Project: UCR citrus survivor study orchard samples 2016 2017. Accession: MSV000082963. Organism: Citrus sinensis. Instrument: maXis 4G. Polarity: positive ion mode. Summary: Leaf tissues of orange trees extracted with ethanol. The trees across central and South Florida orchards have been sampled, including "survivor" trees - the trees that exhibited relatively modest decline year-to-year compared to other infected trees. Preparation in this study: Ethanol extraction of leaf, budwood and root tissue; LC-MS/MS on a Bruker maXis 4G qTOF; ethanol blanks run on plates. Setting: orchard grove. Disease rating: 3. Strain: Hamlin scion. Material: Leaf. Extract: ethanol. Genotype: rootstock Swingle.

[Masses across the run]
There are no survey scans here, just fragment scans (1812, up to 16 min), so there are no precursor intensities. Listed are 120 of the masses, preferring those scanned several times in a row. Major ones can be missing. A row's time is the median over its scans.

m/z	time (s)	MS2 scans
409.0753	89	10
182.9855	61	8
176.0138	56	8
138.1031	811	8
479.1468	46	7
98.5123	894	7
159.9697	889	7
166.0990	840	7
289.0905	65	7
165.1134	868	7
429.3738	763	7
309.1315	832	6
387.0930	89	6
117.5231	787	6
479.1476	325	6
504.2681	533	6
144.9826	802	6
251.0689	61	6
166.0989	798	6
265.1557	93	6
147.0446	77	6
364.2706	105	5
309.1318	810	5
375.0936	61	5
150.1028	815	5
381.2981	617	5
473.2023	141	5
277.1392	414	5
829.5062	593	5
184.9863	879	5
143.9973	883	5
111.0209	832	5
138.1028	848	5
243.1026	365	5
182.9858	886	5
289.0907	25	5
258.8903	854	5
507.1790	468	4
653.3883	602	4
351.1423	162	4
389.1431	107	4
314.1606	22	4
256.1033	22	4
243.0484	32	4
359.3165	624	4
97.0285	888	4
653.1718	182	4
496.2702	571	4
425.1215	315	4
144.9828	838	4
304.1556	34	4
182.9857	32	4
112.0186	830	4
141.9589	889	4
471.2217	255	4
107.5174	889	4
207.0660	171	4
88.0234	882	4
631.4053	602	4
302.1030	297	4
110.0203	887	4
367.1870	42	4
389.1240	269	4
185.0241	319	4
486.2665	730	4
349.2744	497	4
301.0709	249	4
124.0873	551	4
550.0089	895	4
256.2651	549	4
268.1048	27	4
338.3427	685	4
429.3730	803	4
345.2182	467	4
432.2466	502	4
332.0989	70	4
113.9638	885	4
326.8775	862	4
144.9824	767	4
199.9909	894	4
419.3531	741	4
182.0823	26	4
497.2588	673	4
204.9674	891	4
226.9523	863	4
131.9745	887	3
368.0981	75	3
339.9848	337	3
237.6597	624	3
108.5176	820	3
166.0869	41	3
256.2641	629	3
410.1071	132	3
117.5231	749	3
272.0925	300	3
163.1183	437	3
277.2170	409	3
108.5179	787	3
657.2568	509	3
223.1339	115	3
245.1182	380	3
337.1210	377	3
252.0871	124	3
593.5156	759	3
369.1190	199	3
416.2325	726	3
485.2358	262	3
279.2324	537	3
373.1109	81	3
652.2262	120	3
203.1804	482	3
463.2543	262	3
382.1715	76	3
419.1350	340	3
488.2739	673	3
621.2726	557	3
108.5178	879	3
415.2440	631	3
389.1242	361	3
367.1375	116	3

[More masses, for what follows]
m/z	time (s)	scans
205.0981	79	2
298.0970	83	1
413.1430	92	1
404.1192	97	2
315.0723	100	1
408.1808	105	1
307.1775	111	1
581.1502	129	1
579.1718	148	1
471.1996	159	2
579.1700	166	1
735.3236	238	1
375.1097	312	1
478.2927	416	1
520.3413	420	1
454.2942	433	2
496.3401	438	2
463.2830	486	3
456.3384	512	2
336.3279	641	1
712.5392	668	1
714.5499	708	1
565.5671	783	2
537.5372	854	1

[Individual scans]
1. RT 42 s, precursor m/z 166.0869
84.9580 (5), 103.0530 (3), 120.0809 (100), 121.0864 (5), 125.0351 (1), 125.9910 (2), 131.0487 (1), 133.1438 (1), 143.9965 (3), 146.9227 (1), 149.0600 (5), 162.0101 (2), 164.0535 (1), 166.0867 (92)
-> Phenylalanine, NC(Cc1ccccc1)C(=O)O; C9H11NO2, [M+H]+. No standard was run. Confidence 0.92. Class: Carboxylic acids and derivatives.
Structure candidates for C9H11NO2 [M+H]+, most likely first:
Phenylalanine, NC(Cc1ccccc1)C(=O)O: 0.92
other: 0.08
Peak formulas, by exact mass:
166.0867: C9H12NO2+ (precursor)
149.0600: C9H9O2+
120.0809: C8H10N+ phenylalanine immonium

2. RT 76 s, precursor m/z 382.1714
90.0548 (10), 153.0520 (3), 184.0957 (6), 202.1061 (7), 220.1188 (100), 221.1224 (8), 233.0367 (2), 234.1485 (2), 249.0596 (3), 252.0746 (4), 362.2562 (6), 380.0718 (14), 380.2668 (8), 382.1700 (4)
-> [M+H]+ of C15H27NO10; a weak lead is CC(C)(COC1OC(CO)C(O)C(O)C1O)C(O)C(=O)NCCC(=O)O or something close to it. Confidence 0.53. Class: Fatty Acyls.
Structure candidates for C15H27NO10 [M+H]+, most likely first:
CC(C)(COC1OC(CO)C(O)C(O)C1O)C(O)C(=O)NCCC(=O)O: 0.22
other: 0.78
Peak formulas, by exact mass:
382.1700: C15H28NO10+ (precursor)
220.1188: C9H18NO5+
202.1061: C9H16NO4+
184.0957: C9H14NO3+
90.0548: C3H8NO2+

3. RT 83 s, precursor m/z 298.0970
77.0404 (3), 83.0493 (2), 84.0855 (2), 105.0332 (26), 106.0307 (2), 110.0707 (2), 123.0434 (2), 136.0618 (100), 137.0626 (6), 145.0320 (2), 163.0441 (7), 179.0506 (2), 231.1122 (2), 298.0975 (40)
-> [M+H]+ of C11H15N5O3S, probably 5'-methylthioadenosine, CSCC1OC(n2cnc3c(N)ncnc32)C(O)C1O. Confidence 0.77.
Structure candidates for C11H15N5O3S [M+H]+, most likely first:
5'-methylthioadenosine, CSCC1OC(n2cnc3c(N)ncnc32)C(O)C1O: 0.77
other: 0.23
Peak formulas, by exact mass:
298.0975: C11H16N5O3S+ (precursor)
136.0618: C5H6N5+ protonated adenine
105.0332: C7H5O+

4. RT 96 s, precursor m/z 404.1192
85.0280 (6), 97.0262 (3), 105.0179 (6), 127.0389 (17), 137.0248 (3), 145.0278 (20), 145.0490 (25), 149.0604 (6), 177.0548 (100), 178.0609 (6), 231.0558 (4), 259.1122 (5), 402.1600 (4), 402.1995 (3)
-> [M+NH4]+ of C16H18O11, probably O-Feruloylgalactaric acid, COc1cc(C=CC(=O)OC(C(=O)O)C(O)C(O)C(O)C(=O)O)ccc1O. Confidence 0.74.
Structure candidates for C16H18O11 [M+NH4]+, most likely first:
O-Feruloylgalactaric acid, COc1cc(C=CC(=O)OC(C(=O)O)C(O)C(O)C(O)C(=O)O)ccc1O: 0.74
other: 0.26
Peak formulas, by exact mass:
177.0548: C10H9O3+ feruloyl acylium
149.0604: C9H9O2+ (piece *C=Cc1ccc(O)c(OC)c1)
145.0490: C6H9O4+
145.0278: C9H5O2+
127.0389: C6H7O3+
105.0179: C3H5O4+
85.0280: C4H5O2+

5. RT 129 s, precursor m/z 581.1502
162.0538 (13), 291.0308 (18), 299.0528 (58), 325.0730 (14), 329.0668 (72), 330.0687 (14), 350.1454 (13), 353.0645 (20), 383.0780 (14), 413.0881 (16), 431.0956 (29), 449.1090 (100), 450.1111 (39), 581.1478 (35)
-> Tentative: 2''-O-beta-D-Xylopyranosylorientin (C26H28O15, [M+H]+), O=c1cc(-c2ccc(O)c(O)c2)oc2c(C3OC(CO)C(O)C(O)C3OC3OCC(O)C(O)C3O)c(O)cc(O)c12, or a close isomer.
Peak formulas, by exact mass:
581.1478: C26H29O15+ (precursor)
449.1090: C21H21O11+
431.0956: C21H19O10+
413.0881: C21H17O9+
353.0645: C19H13O7+
329.0668: C17H13O7+
325.0730: C18H13O6+
299.0528: C16H11O6+

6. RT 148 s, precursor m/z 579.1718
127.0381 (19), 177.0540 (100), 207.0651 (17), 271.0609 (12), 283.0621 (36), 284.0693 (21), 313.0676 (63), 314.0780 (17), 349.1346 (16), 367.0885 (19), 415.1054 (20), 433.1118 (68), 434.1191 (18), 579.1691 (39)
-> [M+H]+ of C27H30O14: Vitexin-2''-O-rhamnoside, CC1OC(OC2C(c3c(O)cc(O)c4c(=O)cc(-c5ccc(O)cc5)oc34)OC(CO)C(O)C2O)C(O)C(O)C1O, or an isomer much like it. Confidence 0.93.
Structure candidates for C27H30O14 [M+H]+, most likely first:
Vitexin-2''-O-rhamnoside, CC1OC(OC2C(c3c(O)cc(O)c4c(=O)cc(-c5ccc(O)cc5)oc34)OC(CO)C(O)C2O)C(O)C(O)C1O: 0.44
other: 0.56
Peak formulas, by exact mass:
579.1691: C27H31O14+ (precursor)
433.1118: C21H21O10+
367.0885: C13H19O12+
313.0676: C17H13O6+
283.0621: C16H11O5+
271.0609: C15H11O5+
207.0651: C11H11O4+
177.0540: C10H9O3+
127.0381: C6H7O3+

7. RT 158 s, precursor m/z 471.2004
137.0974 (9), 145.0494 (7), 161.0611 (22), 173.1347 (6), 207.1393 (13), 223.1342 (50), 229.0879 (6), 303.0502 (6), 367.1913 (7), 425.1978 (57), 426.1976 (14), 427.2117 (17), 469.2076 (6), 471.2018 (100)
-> Tentatively Limonin, CC1(C)OC2CC(=O)OCC23C1CC(=O)C1(C)C3CCC2(C)C(c3ccoc3)OC(=O)C3OC321 (C26H30O8, [M+H]+). Confidence 0.60. Class: Steroids and steroid derivatives.
Structure candidates for C26H30O8 [M+H]+, most likely first:
Limonin, CC1(C)OC2CC(=O)OCC23C1CC(=O)C1(C)C3CCC2(C)C(c3ccoc3)OC(=O)C3OC321: 0.60
CC1(C)OC2CC(=O)OCC23C1CC(=O)C1(C)C3CCC2(C)C(c3ccco3)OC(=O)C3OC321: 0.08
CC1(C)OC2CCC(=O)OC23C1CC(=O)C1(C)C3CCC2(C)C(c3ccoc3)OC(=O)C3OC321: 0.07
CC1(O)CC2CC(=O)OCC23C1CC(=O)C1(C)C3CCC2(C)C(c3ccoc3)OC(=O)C3OC321: 0.06
other: 0.19
Peak formulas, by exact mass:
471.2018: C26H31O8+ (precursor)
427.2117: C25H31O6+
425.1978: C25H29O6+
367.1913: C23H27O4+
303.0502: C15H11O7+
223.1342: C13H19O3+
207.1393: C13H19O2+
145.0494: C6H9O4+

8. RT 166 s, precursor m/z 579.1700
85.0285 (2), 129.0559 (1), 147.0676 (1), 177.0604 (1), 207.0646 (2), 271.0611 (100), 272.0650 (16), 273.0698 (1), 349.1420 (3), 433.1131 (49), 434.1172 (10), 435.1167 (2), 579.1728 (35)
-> [M+H]+ of C27H30O14; a weak lead is Isorhoifolin, CC1OC(OCC2OC(Oc3cc(O)c4c(=O)cc(-c5ccc(O)cc5)oc4c3)C(O)C(O)C2O)C(O)C(O)C1O or something close to it. Confidence 0.68.
Peak formulas, by exact mass:
579.1728: C27H31O14+ (precursor)
433.1131: C21H21O10+
271.0611: C15H11O5+

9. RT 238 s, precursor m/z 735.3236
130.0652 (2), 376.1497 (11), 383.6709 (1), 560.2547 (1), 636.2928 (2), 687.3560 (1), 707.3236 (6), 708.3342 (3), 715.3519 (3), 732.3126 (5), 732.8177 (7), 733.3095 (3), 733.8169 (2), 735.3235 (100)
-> [M+Na]+ of C37H44N8O7; a weak lead is Citrusin II, CC1NC(=O)C2CCCN2C(=O)CNC(=O)CNC(=O)C(Cc2c[nH]c3ccccc23)NC(=O)C(Cc2ccccc2)NC(=O)C2CCCN2C1=O or something close to it.

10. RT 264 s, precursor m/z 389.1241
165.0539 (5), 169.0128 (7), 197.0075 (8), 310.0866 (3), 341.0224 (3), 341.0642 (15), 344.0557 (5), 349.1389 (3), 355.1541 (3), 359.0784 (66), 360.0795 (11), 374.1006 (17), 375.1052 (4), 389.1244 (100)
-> [M+H]+ of C20H20O8: 5-Demethylnobiletin, COc1ccc(-c2cc(=O)c3c(O)c(OC)c(OC)c(OC)c3o2)cc1OC, or an isomer much like it. Confidence 0.93. Class: Flavonoids.
Structure candidates for C20H20O8 [M+H]+, most likely first:
5-Demethylnobiletin, COc1ccc(-c2cc(=O)c3c(O)c(OC)c(OC)c(OC)c3o2)cc1OC: 0.24
UNII-8YB4C23QVN, COc1ccc(-c2cc(=O)c3c(OC)c(OC)c(O)c(OC)c3o2)cc1OC: 0.07
other: 0.69
Peak formulas, by exact mass:
389.1244: C20H21O8+ (precursor)
359.0784: C18H15O8+
341.0642: C18H13O7+
197.0075: C8H5O6+
169.0128: C7H5O5+
165.0539: C9H9O3+

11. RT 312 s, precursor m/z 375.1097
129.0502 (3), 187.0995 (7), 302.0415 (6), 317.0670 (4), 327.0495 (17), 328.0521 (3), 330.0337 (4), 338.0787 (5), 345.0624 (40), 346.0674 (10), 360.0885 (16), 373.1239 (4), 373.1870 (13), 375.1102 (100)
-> [M+H]+ of C19H18O8; a weak lead is Gardenin D, COc1ccc(-c2cc(=O)c3c(O)c(OC)c(OC)c(OC)c3o2)cc1O or something close to it. Confidence 0.51.
Peak formulas, by exact mass:
375.1102: C19H19O8+ (precursor)
345.0624: C17H13O8+
327.0495: C17H11O7+
317.0670: C16H13O7+

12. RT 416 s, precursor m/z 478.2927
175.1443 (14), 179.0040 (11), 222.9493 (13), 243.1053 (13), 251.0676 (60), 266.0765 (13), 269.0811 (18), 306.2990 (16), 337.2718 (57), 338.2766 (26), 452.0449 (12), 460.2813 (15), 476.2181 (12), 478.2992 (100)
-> LPE 18:2, C23H44NO7P, [M+H]+; lysophosphatidylethanolamine by its class-specific fragments. Double-bond position and branching are not determined.
Peak formulas, by exact mass:
460.2813: C23H43NO6P+
337.2718: C21H37O3+
266.0765: C9H17NO6P+

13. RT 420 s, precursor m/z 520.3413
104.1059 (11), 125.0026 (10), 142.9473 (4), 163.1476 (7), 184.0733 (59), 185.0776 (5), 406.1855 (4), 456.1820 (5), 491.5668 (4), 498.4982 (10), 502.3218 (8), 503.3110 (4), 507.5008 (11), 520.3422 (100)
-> lysophosphatidylcholine; LPC 18:2; C26H50NO7P; [M+H]+.
Peak formulas, by exact mass:
520.3422: C26H51NO7P+ (precursor)
503.3110: C26H48O7P+
184.0733: C5H15NO4P+
163.1476: C12H19+
104.1059: C5H14NO+

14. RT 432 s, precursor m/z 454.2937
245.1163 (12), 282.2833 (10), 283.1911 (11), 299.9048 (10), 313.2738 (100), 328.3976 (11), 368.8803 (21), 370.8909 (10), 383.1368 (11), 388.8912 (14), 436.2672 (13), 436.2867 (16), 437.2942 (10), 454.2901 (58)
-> Level 3: LPE 16:0 | C21H44NO7P | [M+H]+.
Peak formulas, by exact mass:
454.2901: C21H45NO7P+ (precursor)
313.2738: C19H37O3+

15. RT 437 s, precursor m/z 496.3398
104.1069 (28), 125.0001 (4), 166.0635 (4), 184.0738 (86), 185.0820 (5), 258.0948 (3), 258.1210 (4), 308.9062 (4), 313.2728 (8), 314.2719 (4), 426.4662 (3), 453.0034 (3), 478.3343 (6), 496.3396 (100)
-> LPC 16:0, C24H50NO7P, [M+H]+; lysophosphatidylcholine by its class-specific fragments.
Peak formulas, by exact mass:
496.3396: C24H51NO7P+ (precursor)
313.2728: C19H37O3+
185.0820: C9H13O4+
125.0001: C2H6O4P+
104.1069: C5H14NO+

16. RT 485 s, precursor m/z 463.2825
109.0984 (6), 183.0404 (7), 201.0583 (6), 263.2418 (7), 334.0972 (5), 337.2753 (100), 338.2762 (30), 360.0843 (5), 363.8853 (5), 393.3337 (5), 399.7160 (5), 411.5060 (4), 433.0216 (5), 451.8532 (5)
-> Likely CCCCCC=CCC=CCCCCCCCC(=O)OCC(O)COP(=O)(O)OCC or a close isomer (C23H43O7P, [M+H]+). Confidence 0.74. Class: Glycerophospholipids.
Peak formulas, by exact mass:
337.2753: C21H37O3+
183.0404: C5H12O5P+

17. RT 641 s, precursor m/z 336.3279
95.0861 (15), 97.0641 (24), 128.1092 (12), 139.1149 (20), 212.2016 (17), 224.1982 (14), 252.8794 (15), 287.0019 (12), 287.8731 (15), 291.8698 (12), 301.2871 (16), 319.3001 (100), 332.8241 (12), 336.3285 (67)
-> Tentatively the lipid FA 22:2 amide (C22H41NO, [M+H]+). This scan alone may not settle the call. Confidence 0.69.
Peak formulas, by exact mass:
336.3285: C22H42NO+ (precursor)
319.3001: C22H39O+
301.2871: C22H37+
212.2016: C13H26NO+
97.0641: C6H9O+
95.0861: C7H11+

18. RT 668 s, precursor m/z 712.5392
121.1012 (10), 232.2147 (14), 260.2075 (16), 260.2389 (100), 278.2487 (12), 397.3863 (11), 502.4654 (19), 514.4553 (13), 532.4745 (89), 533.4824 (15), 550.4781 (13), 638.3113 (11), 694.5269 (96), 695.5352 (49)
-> Tentatively the lipid HexCer 34:3;O3 (C40H73NO9, [M+H]+). Confidence 0.58.
Peak formulas, by exact mass:
694.5269: C40H72NO8+
550.4781: C34H64NO4+
532.4745: C34H62NO3+
502.4654: C33H60NO2+
278.2487: C18H32NO+
260.2389: C18H30N+
121.1012: C9H13+

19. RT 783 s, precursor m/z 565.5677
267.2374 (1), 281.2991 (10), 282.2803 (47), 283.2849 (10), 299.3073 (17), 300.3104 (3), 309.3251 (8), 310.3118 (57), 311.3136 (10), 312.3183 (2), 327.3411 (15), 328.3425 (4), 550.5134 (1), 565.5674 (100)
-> Likely N-[2-(hexadecanoylamino)ethyl]octadecanamide, CCCCCCCCCCCCCCCCCC(=O)NCCNC(=O)CCCCCCCCCCCCCCC or a close isomer (C36H72N2O2, [M+H]+). Confidence 0.73. Class: Fatty Acyls.
Peak formulas, by exact mass:
565.5674: C36H73N2O2+ (precursor)
310.3118: C20H40NO+
309.3251: C20H41N2+
299.3073: C18H39N2O+
282.2803: C18H36NO+

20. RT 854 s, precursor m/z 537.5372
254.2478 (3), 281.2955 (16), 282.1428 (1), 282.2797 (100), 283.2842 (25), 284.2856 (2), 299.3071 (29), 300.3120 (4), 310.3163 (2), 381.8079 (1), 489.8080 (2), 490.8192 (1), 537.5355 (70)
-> [M+H]+ of C34H68N2O2; a weak lead is N-[2-(hexadecanoylamino)ethyl]hexadecanamide, CCCCCCCCCCCCCCCC(=O)NCCNC(=O)CCCCCCCCCCCCCCC or something close to it. Confidence 0.68. Class: Fatty Acyls.
Peak formulas, by exact mass:
537.5355: C34H69N2O2+ (precursor)
299.3071: C18H39N2O+
282.2797: C18H36NO+
281.2955: C18H37N2+

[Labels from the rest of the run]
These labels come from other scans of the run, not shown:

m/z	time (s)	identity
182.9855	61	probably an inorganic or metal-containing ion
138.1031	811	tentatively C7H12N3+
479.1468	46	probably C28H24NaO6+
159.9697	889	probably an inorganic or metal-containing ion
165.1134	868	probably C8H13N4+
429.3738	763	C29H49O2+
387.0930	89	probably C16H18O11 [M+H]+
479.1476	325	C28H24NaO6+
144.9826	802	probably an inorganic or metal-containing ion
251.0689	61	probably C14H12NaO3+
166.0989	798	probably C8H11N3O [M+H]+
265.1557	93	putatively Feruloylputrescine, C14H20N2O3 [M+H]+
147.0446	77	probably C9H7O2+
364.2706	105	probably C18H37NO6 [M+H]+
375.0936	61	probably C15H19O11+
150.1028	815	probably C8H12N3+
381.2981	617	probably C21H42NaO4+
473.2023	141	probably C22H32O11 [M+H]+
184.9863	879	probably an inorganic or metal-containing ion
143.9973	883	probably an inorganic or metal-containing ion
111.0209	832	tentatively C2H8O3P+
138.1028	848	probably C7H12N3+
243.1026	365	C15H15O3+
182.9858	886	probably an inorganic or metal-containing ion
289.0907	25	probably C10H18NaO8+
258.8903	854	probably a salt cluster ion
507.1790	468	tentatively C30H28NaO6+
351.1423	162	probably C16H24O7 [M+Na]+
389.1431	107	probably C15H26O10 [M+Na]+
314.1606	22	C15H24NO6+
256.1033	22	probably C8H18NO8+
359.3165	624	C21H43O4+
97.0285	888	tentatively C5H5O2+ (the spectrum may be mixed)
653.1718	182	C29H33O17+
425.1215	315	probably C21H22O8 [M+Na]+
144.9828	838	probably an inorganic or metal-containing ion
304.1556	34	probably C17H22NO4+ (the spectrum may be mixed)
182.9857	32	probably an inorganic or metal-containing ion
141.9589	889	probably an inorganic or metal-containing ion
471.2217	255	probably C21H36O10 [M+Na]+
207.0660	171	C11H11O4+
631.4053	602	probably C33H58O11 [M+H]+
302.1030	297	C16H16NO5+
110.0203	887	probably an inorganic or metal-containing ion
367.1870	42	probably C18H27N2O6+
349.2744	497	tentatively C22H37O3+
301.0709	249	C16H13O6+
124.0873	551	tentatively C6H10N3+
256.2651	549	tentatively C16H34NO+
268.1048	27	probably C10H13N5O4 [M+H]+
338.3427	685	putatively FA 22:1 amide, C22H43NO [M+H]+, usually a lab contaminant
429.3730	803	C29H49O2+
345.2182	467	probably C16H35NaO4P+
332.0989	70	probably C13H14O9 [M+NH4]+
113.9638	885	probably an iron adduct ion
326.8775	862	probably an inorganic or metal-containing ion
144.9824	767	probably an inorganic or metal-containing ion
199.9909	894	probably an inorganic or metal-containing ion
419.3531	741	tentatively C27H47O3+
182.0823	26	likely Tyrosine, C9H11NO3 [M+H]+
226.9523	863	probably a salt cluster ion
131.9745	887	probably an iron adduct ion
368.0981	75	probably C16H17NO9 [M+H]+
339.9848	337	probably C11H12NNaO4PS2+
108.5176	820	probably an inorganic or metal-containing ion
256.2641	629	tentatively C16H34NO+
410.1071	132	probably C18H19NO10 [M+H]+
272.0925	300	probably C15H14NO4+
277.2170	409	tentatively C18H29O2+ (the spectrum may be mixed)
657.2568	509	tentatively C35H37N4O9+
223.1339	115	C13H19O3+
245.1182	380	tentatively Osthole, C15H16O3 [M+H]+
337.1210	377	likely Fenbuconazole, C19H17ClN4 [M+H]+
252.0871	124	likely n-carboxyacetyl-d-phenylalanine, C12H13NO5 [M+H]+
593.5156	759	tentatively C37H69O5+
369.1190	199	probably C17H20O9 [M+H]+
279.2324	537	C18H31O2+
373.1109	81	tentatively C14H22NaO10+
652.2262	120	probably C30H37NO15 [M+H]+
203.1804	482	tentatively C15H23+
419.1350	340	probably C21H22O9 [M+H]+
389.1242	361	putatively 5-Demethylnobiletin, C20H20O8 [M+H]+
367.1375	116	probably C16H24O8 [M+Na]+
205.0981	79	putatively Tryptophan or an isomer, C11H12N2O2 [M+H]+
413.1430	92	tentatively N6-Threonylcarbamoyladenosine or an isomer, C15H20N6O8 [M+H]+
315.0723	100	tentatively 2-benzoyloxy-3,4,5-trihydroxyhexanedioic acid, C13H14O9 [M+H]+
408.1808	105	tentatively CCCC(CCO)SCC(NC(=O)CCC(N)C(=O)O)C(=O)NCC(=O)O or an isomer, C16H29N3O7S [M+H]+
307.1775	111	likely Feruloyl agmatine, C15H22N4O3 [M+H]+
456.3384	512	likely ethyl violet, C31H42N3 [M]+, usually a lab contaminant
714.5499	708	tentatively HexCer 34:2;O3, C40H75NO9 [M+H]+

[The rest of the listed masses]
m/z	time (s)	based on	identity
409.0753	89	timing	probably [M+Na]+ of the molecule that gives 387.0930 (C16H18O11)
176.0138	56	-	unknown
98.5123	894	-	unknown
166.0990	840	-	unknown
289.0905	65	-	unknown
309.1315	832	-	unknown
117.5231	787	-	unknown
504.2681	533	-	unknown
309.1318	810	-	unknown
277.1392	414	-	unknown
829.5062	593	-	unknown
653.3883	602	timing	probably [M+Na]+ of the molecule that gives 631.4053 (C33H58O11)
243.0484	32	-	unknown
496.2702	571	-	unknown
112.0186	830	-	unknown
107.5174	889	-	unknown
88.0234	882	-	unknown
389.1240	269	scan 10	5-Demethylnobiletin or an isomer, C20H20O8 [M+H]+
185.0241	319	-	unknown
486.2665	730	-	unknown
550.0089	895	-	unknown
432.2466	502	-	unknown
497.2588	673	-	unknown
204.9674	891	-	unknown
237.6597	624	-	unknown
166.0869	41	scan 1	Phenylalanine, C9H11NO2 [M+H]+
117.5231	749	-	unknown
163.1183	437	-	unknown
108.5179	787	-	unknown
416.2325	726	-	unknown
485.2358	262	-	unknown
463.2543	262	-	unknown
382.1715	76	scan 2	tentatively CC(C)(COC1OC(CO)C(O)C(O)C1O)C(O)C(=O)NCCC(=O)O or an isomer, C15H27NO10 [M+H]+
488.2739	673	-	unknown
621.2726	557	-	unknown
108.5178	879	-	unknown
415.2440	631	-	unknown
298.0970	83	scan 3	likely 5'-methylthioadenosine, C11H15N5O3S [M+H]+
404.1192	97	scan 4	likely O-Feruloylgalactaric acid, C16H18O11 [M+NH4]+
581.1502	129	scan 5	tentatively 2''-O-beta-D-Xylopyranosylorientin or an isomer, C26H28O15 [M+H]+
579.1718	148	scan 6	Vitexin-2''-O-rhamnoside or an isomer, C27H30O14 [M+H]+
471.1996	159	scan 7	tentatively Limonin, C26H30O8 [M+H]+
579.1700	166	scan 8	tentatively Isorhoifolin or an isomer, C27H30O14 [M+H]+
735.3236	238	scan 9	tentatively Citrusin II or an isomer, C37H44N8O7 [M+Na]+
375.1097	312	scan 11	tentatively Gardenin D or an isomer, C19H18O8 [M+H]+
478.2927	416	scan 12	LPE 18:2, C23H44NO7P [M+H]+
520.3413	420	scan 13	LPC 18:2, C26H50NO7P [M+H]+
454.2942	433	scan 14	LPE 16:0, C21H44NO7P [M+H]+
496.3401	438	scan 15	LPC 16:0, C24H50NO7P [M+H]+
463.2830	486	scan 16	likely CCCCCC=CCC=CCCCCCCCC(=O)OCC(O)COP(=O)(O)OCC or an isomer, C23H43O7P [M+H]+
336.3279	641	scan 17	tentatively FA 22:2 amide, C22H41NO [M+H]+, usually a lab contaminant
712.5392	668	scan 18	tentatively HexCer 34:3;O3, C40H73NO9 [M+H]+
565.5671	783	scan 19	likely N-[2-(hexadecanoylamino)ethyl]octadecanamide or an isomer, C36H72N2O2 [M+H]+, usually a lab contaminant
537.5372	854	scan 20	tentatively N-[2-(hexadecanoylamino)ethyl]hexadecanamide or an isomer, C34H68N2O2 [M+H]+, usually a lab contaminant

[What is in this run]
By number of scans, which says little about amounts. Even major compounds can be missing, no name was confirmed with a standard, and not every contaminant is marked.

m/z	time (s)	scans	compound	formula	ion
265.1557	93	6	putatively Feruloylputrescine	C14H20N2O3	[M+H]+
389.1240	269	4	5-Demethylnobiletin or an isomer	C20H20O8	[M+H]+
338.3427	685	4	putatively FA 22:1 amide, usually a lab contaminant	C22H43NO	[M+H]+
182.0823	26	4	likely Tyrosine	C9H11NO3	[M+H]+
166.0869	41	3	Phenylalanine	C9H11NO2	[M+H]+
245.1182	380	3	tentatively Osthole	C15H16O3	[M+H]+
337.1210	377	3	likely Fenbuconazole	C19H17ClN4	[M+H]+
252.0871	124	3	likely n-carboxyacetyl-d-phenylalanine	C12H13NO5	[M+H]+
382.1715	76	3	tentatively CC(C)(COC1OC(CO)C(O)C(O)C1O)C(O)C(=O)NCCC(=O)O or an isomer	C15H27NO10	[M+H]+
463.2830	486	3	likely CCCCCC=CCC=CCCCCCCCC(=O)OCC(O)COP(=O)(O)OCC or an isomer	C23H43O7P	[M+H]+
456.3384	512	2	likely ethyl violet, usually a lab contaminant	C31H42N3	[M]+
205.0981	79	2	putatively Tryptophan or an isomer	C11H12N2O2	[M+H]+
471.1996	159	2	tentatively Limonin	C26H30O8	[M+H]+
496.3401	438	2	LPC 16:0	C24H50NO7P	[M+H]+
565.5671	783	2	likely N-[2-(hexadecanoylamino)ethyl]octadecanamide or an isomer, usually a lab contaminant	C36H72N2O2	[M+H]+
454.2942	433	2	LPE 16:0	C21H44NO7P	[M+H]+
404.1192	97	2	likely O-Feruloylgalactaric acid	C16H18O11	[M+NH4]+
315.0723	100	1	tentatively 2-benzoyloxy-3,4,5-trihydroxyhexanedioic acid	C13H14O9	[M+H]+
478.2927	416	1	LPE 18:2	C23H44NO7P	[M+H]+
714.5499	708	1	tentatively HexCer 34:2;O3	C40H75NO9	[M+H]+
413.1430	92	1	tentatively N6-Threonylcarbamoyladenosine or an isomer	C15H20N6O8	[M+H]+
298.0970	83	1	likely 5'-methylthioadenosine	C11H15N5O3S	[M+H]+
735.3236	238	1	tentatively Citrusin II or an isomer	C37H44N8O7	[M+Na]+
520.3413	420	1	LPC 18:2	C26H50NO7P	[M+H]+
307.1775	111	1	likely Feruloyl agmatine	C15H22N4O3	[M+H]+
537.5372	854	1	tentatively N-[2-(hexadecanoylamino)ethyl]hexadecanamide or an isomer, usually a lab contaminant	C34H68N2O2	[M+H]+
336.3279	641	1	tentatively FA 22:2 amide, usually a lab contaminant	C22H41NO	[M+H]+
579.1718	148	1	Vitexin-2''-O-rhamnoside or an isomer	C27H30O14	[M+H]+
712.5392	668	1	tentatively HexCer 34:3;O3	C40H73NO9	[M+H]+
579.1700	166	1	tentatively Isorhoifolin or an isomer	C27H30O14	[M+H]+
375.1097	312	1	tentatively Gardenin D or an isomer	C19H18O8	[M+H]+
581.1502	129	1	tentatively 2''-O-beta-D-Xylopyranosylorientin or an isomer	C26H28O15	[M+H]+
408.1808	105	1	tentatively CCCC(CCO)SCC(NC(=O)CCC(N)C(=O)O)C(=O)NCC(=O)O or an isomer	C16H29N3O7S	[M+H]+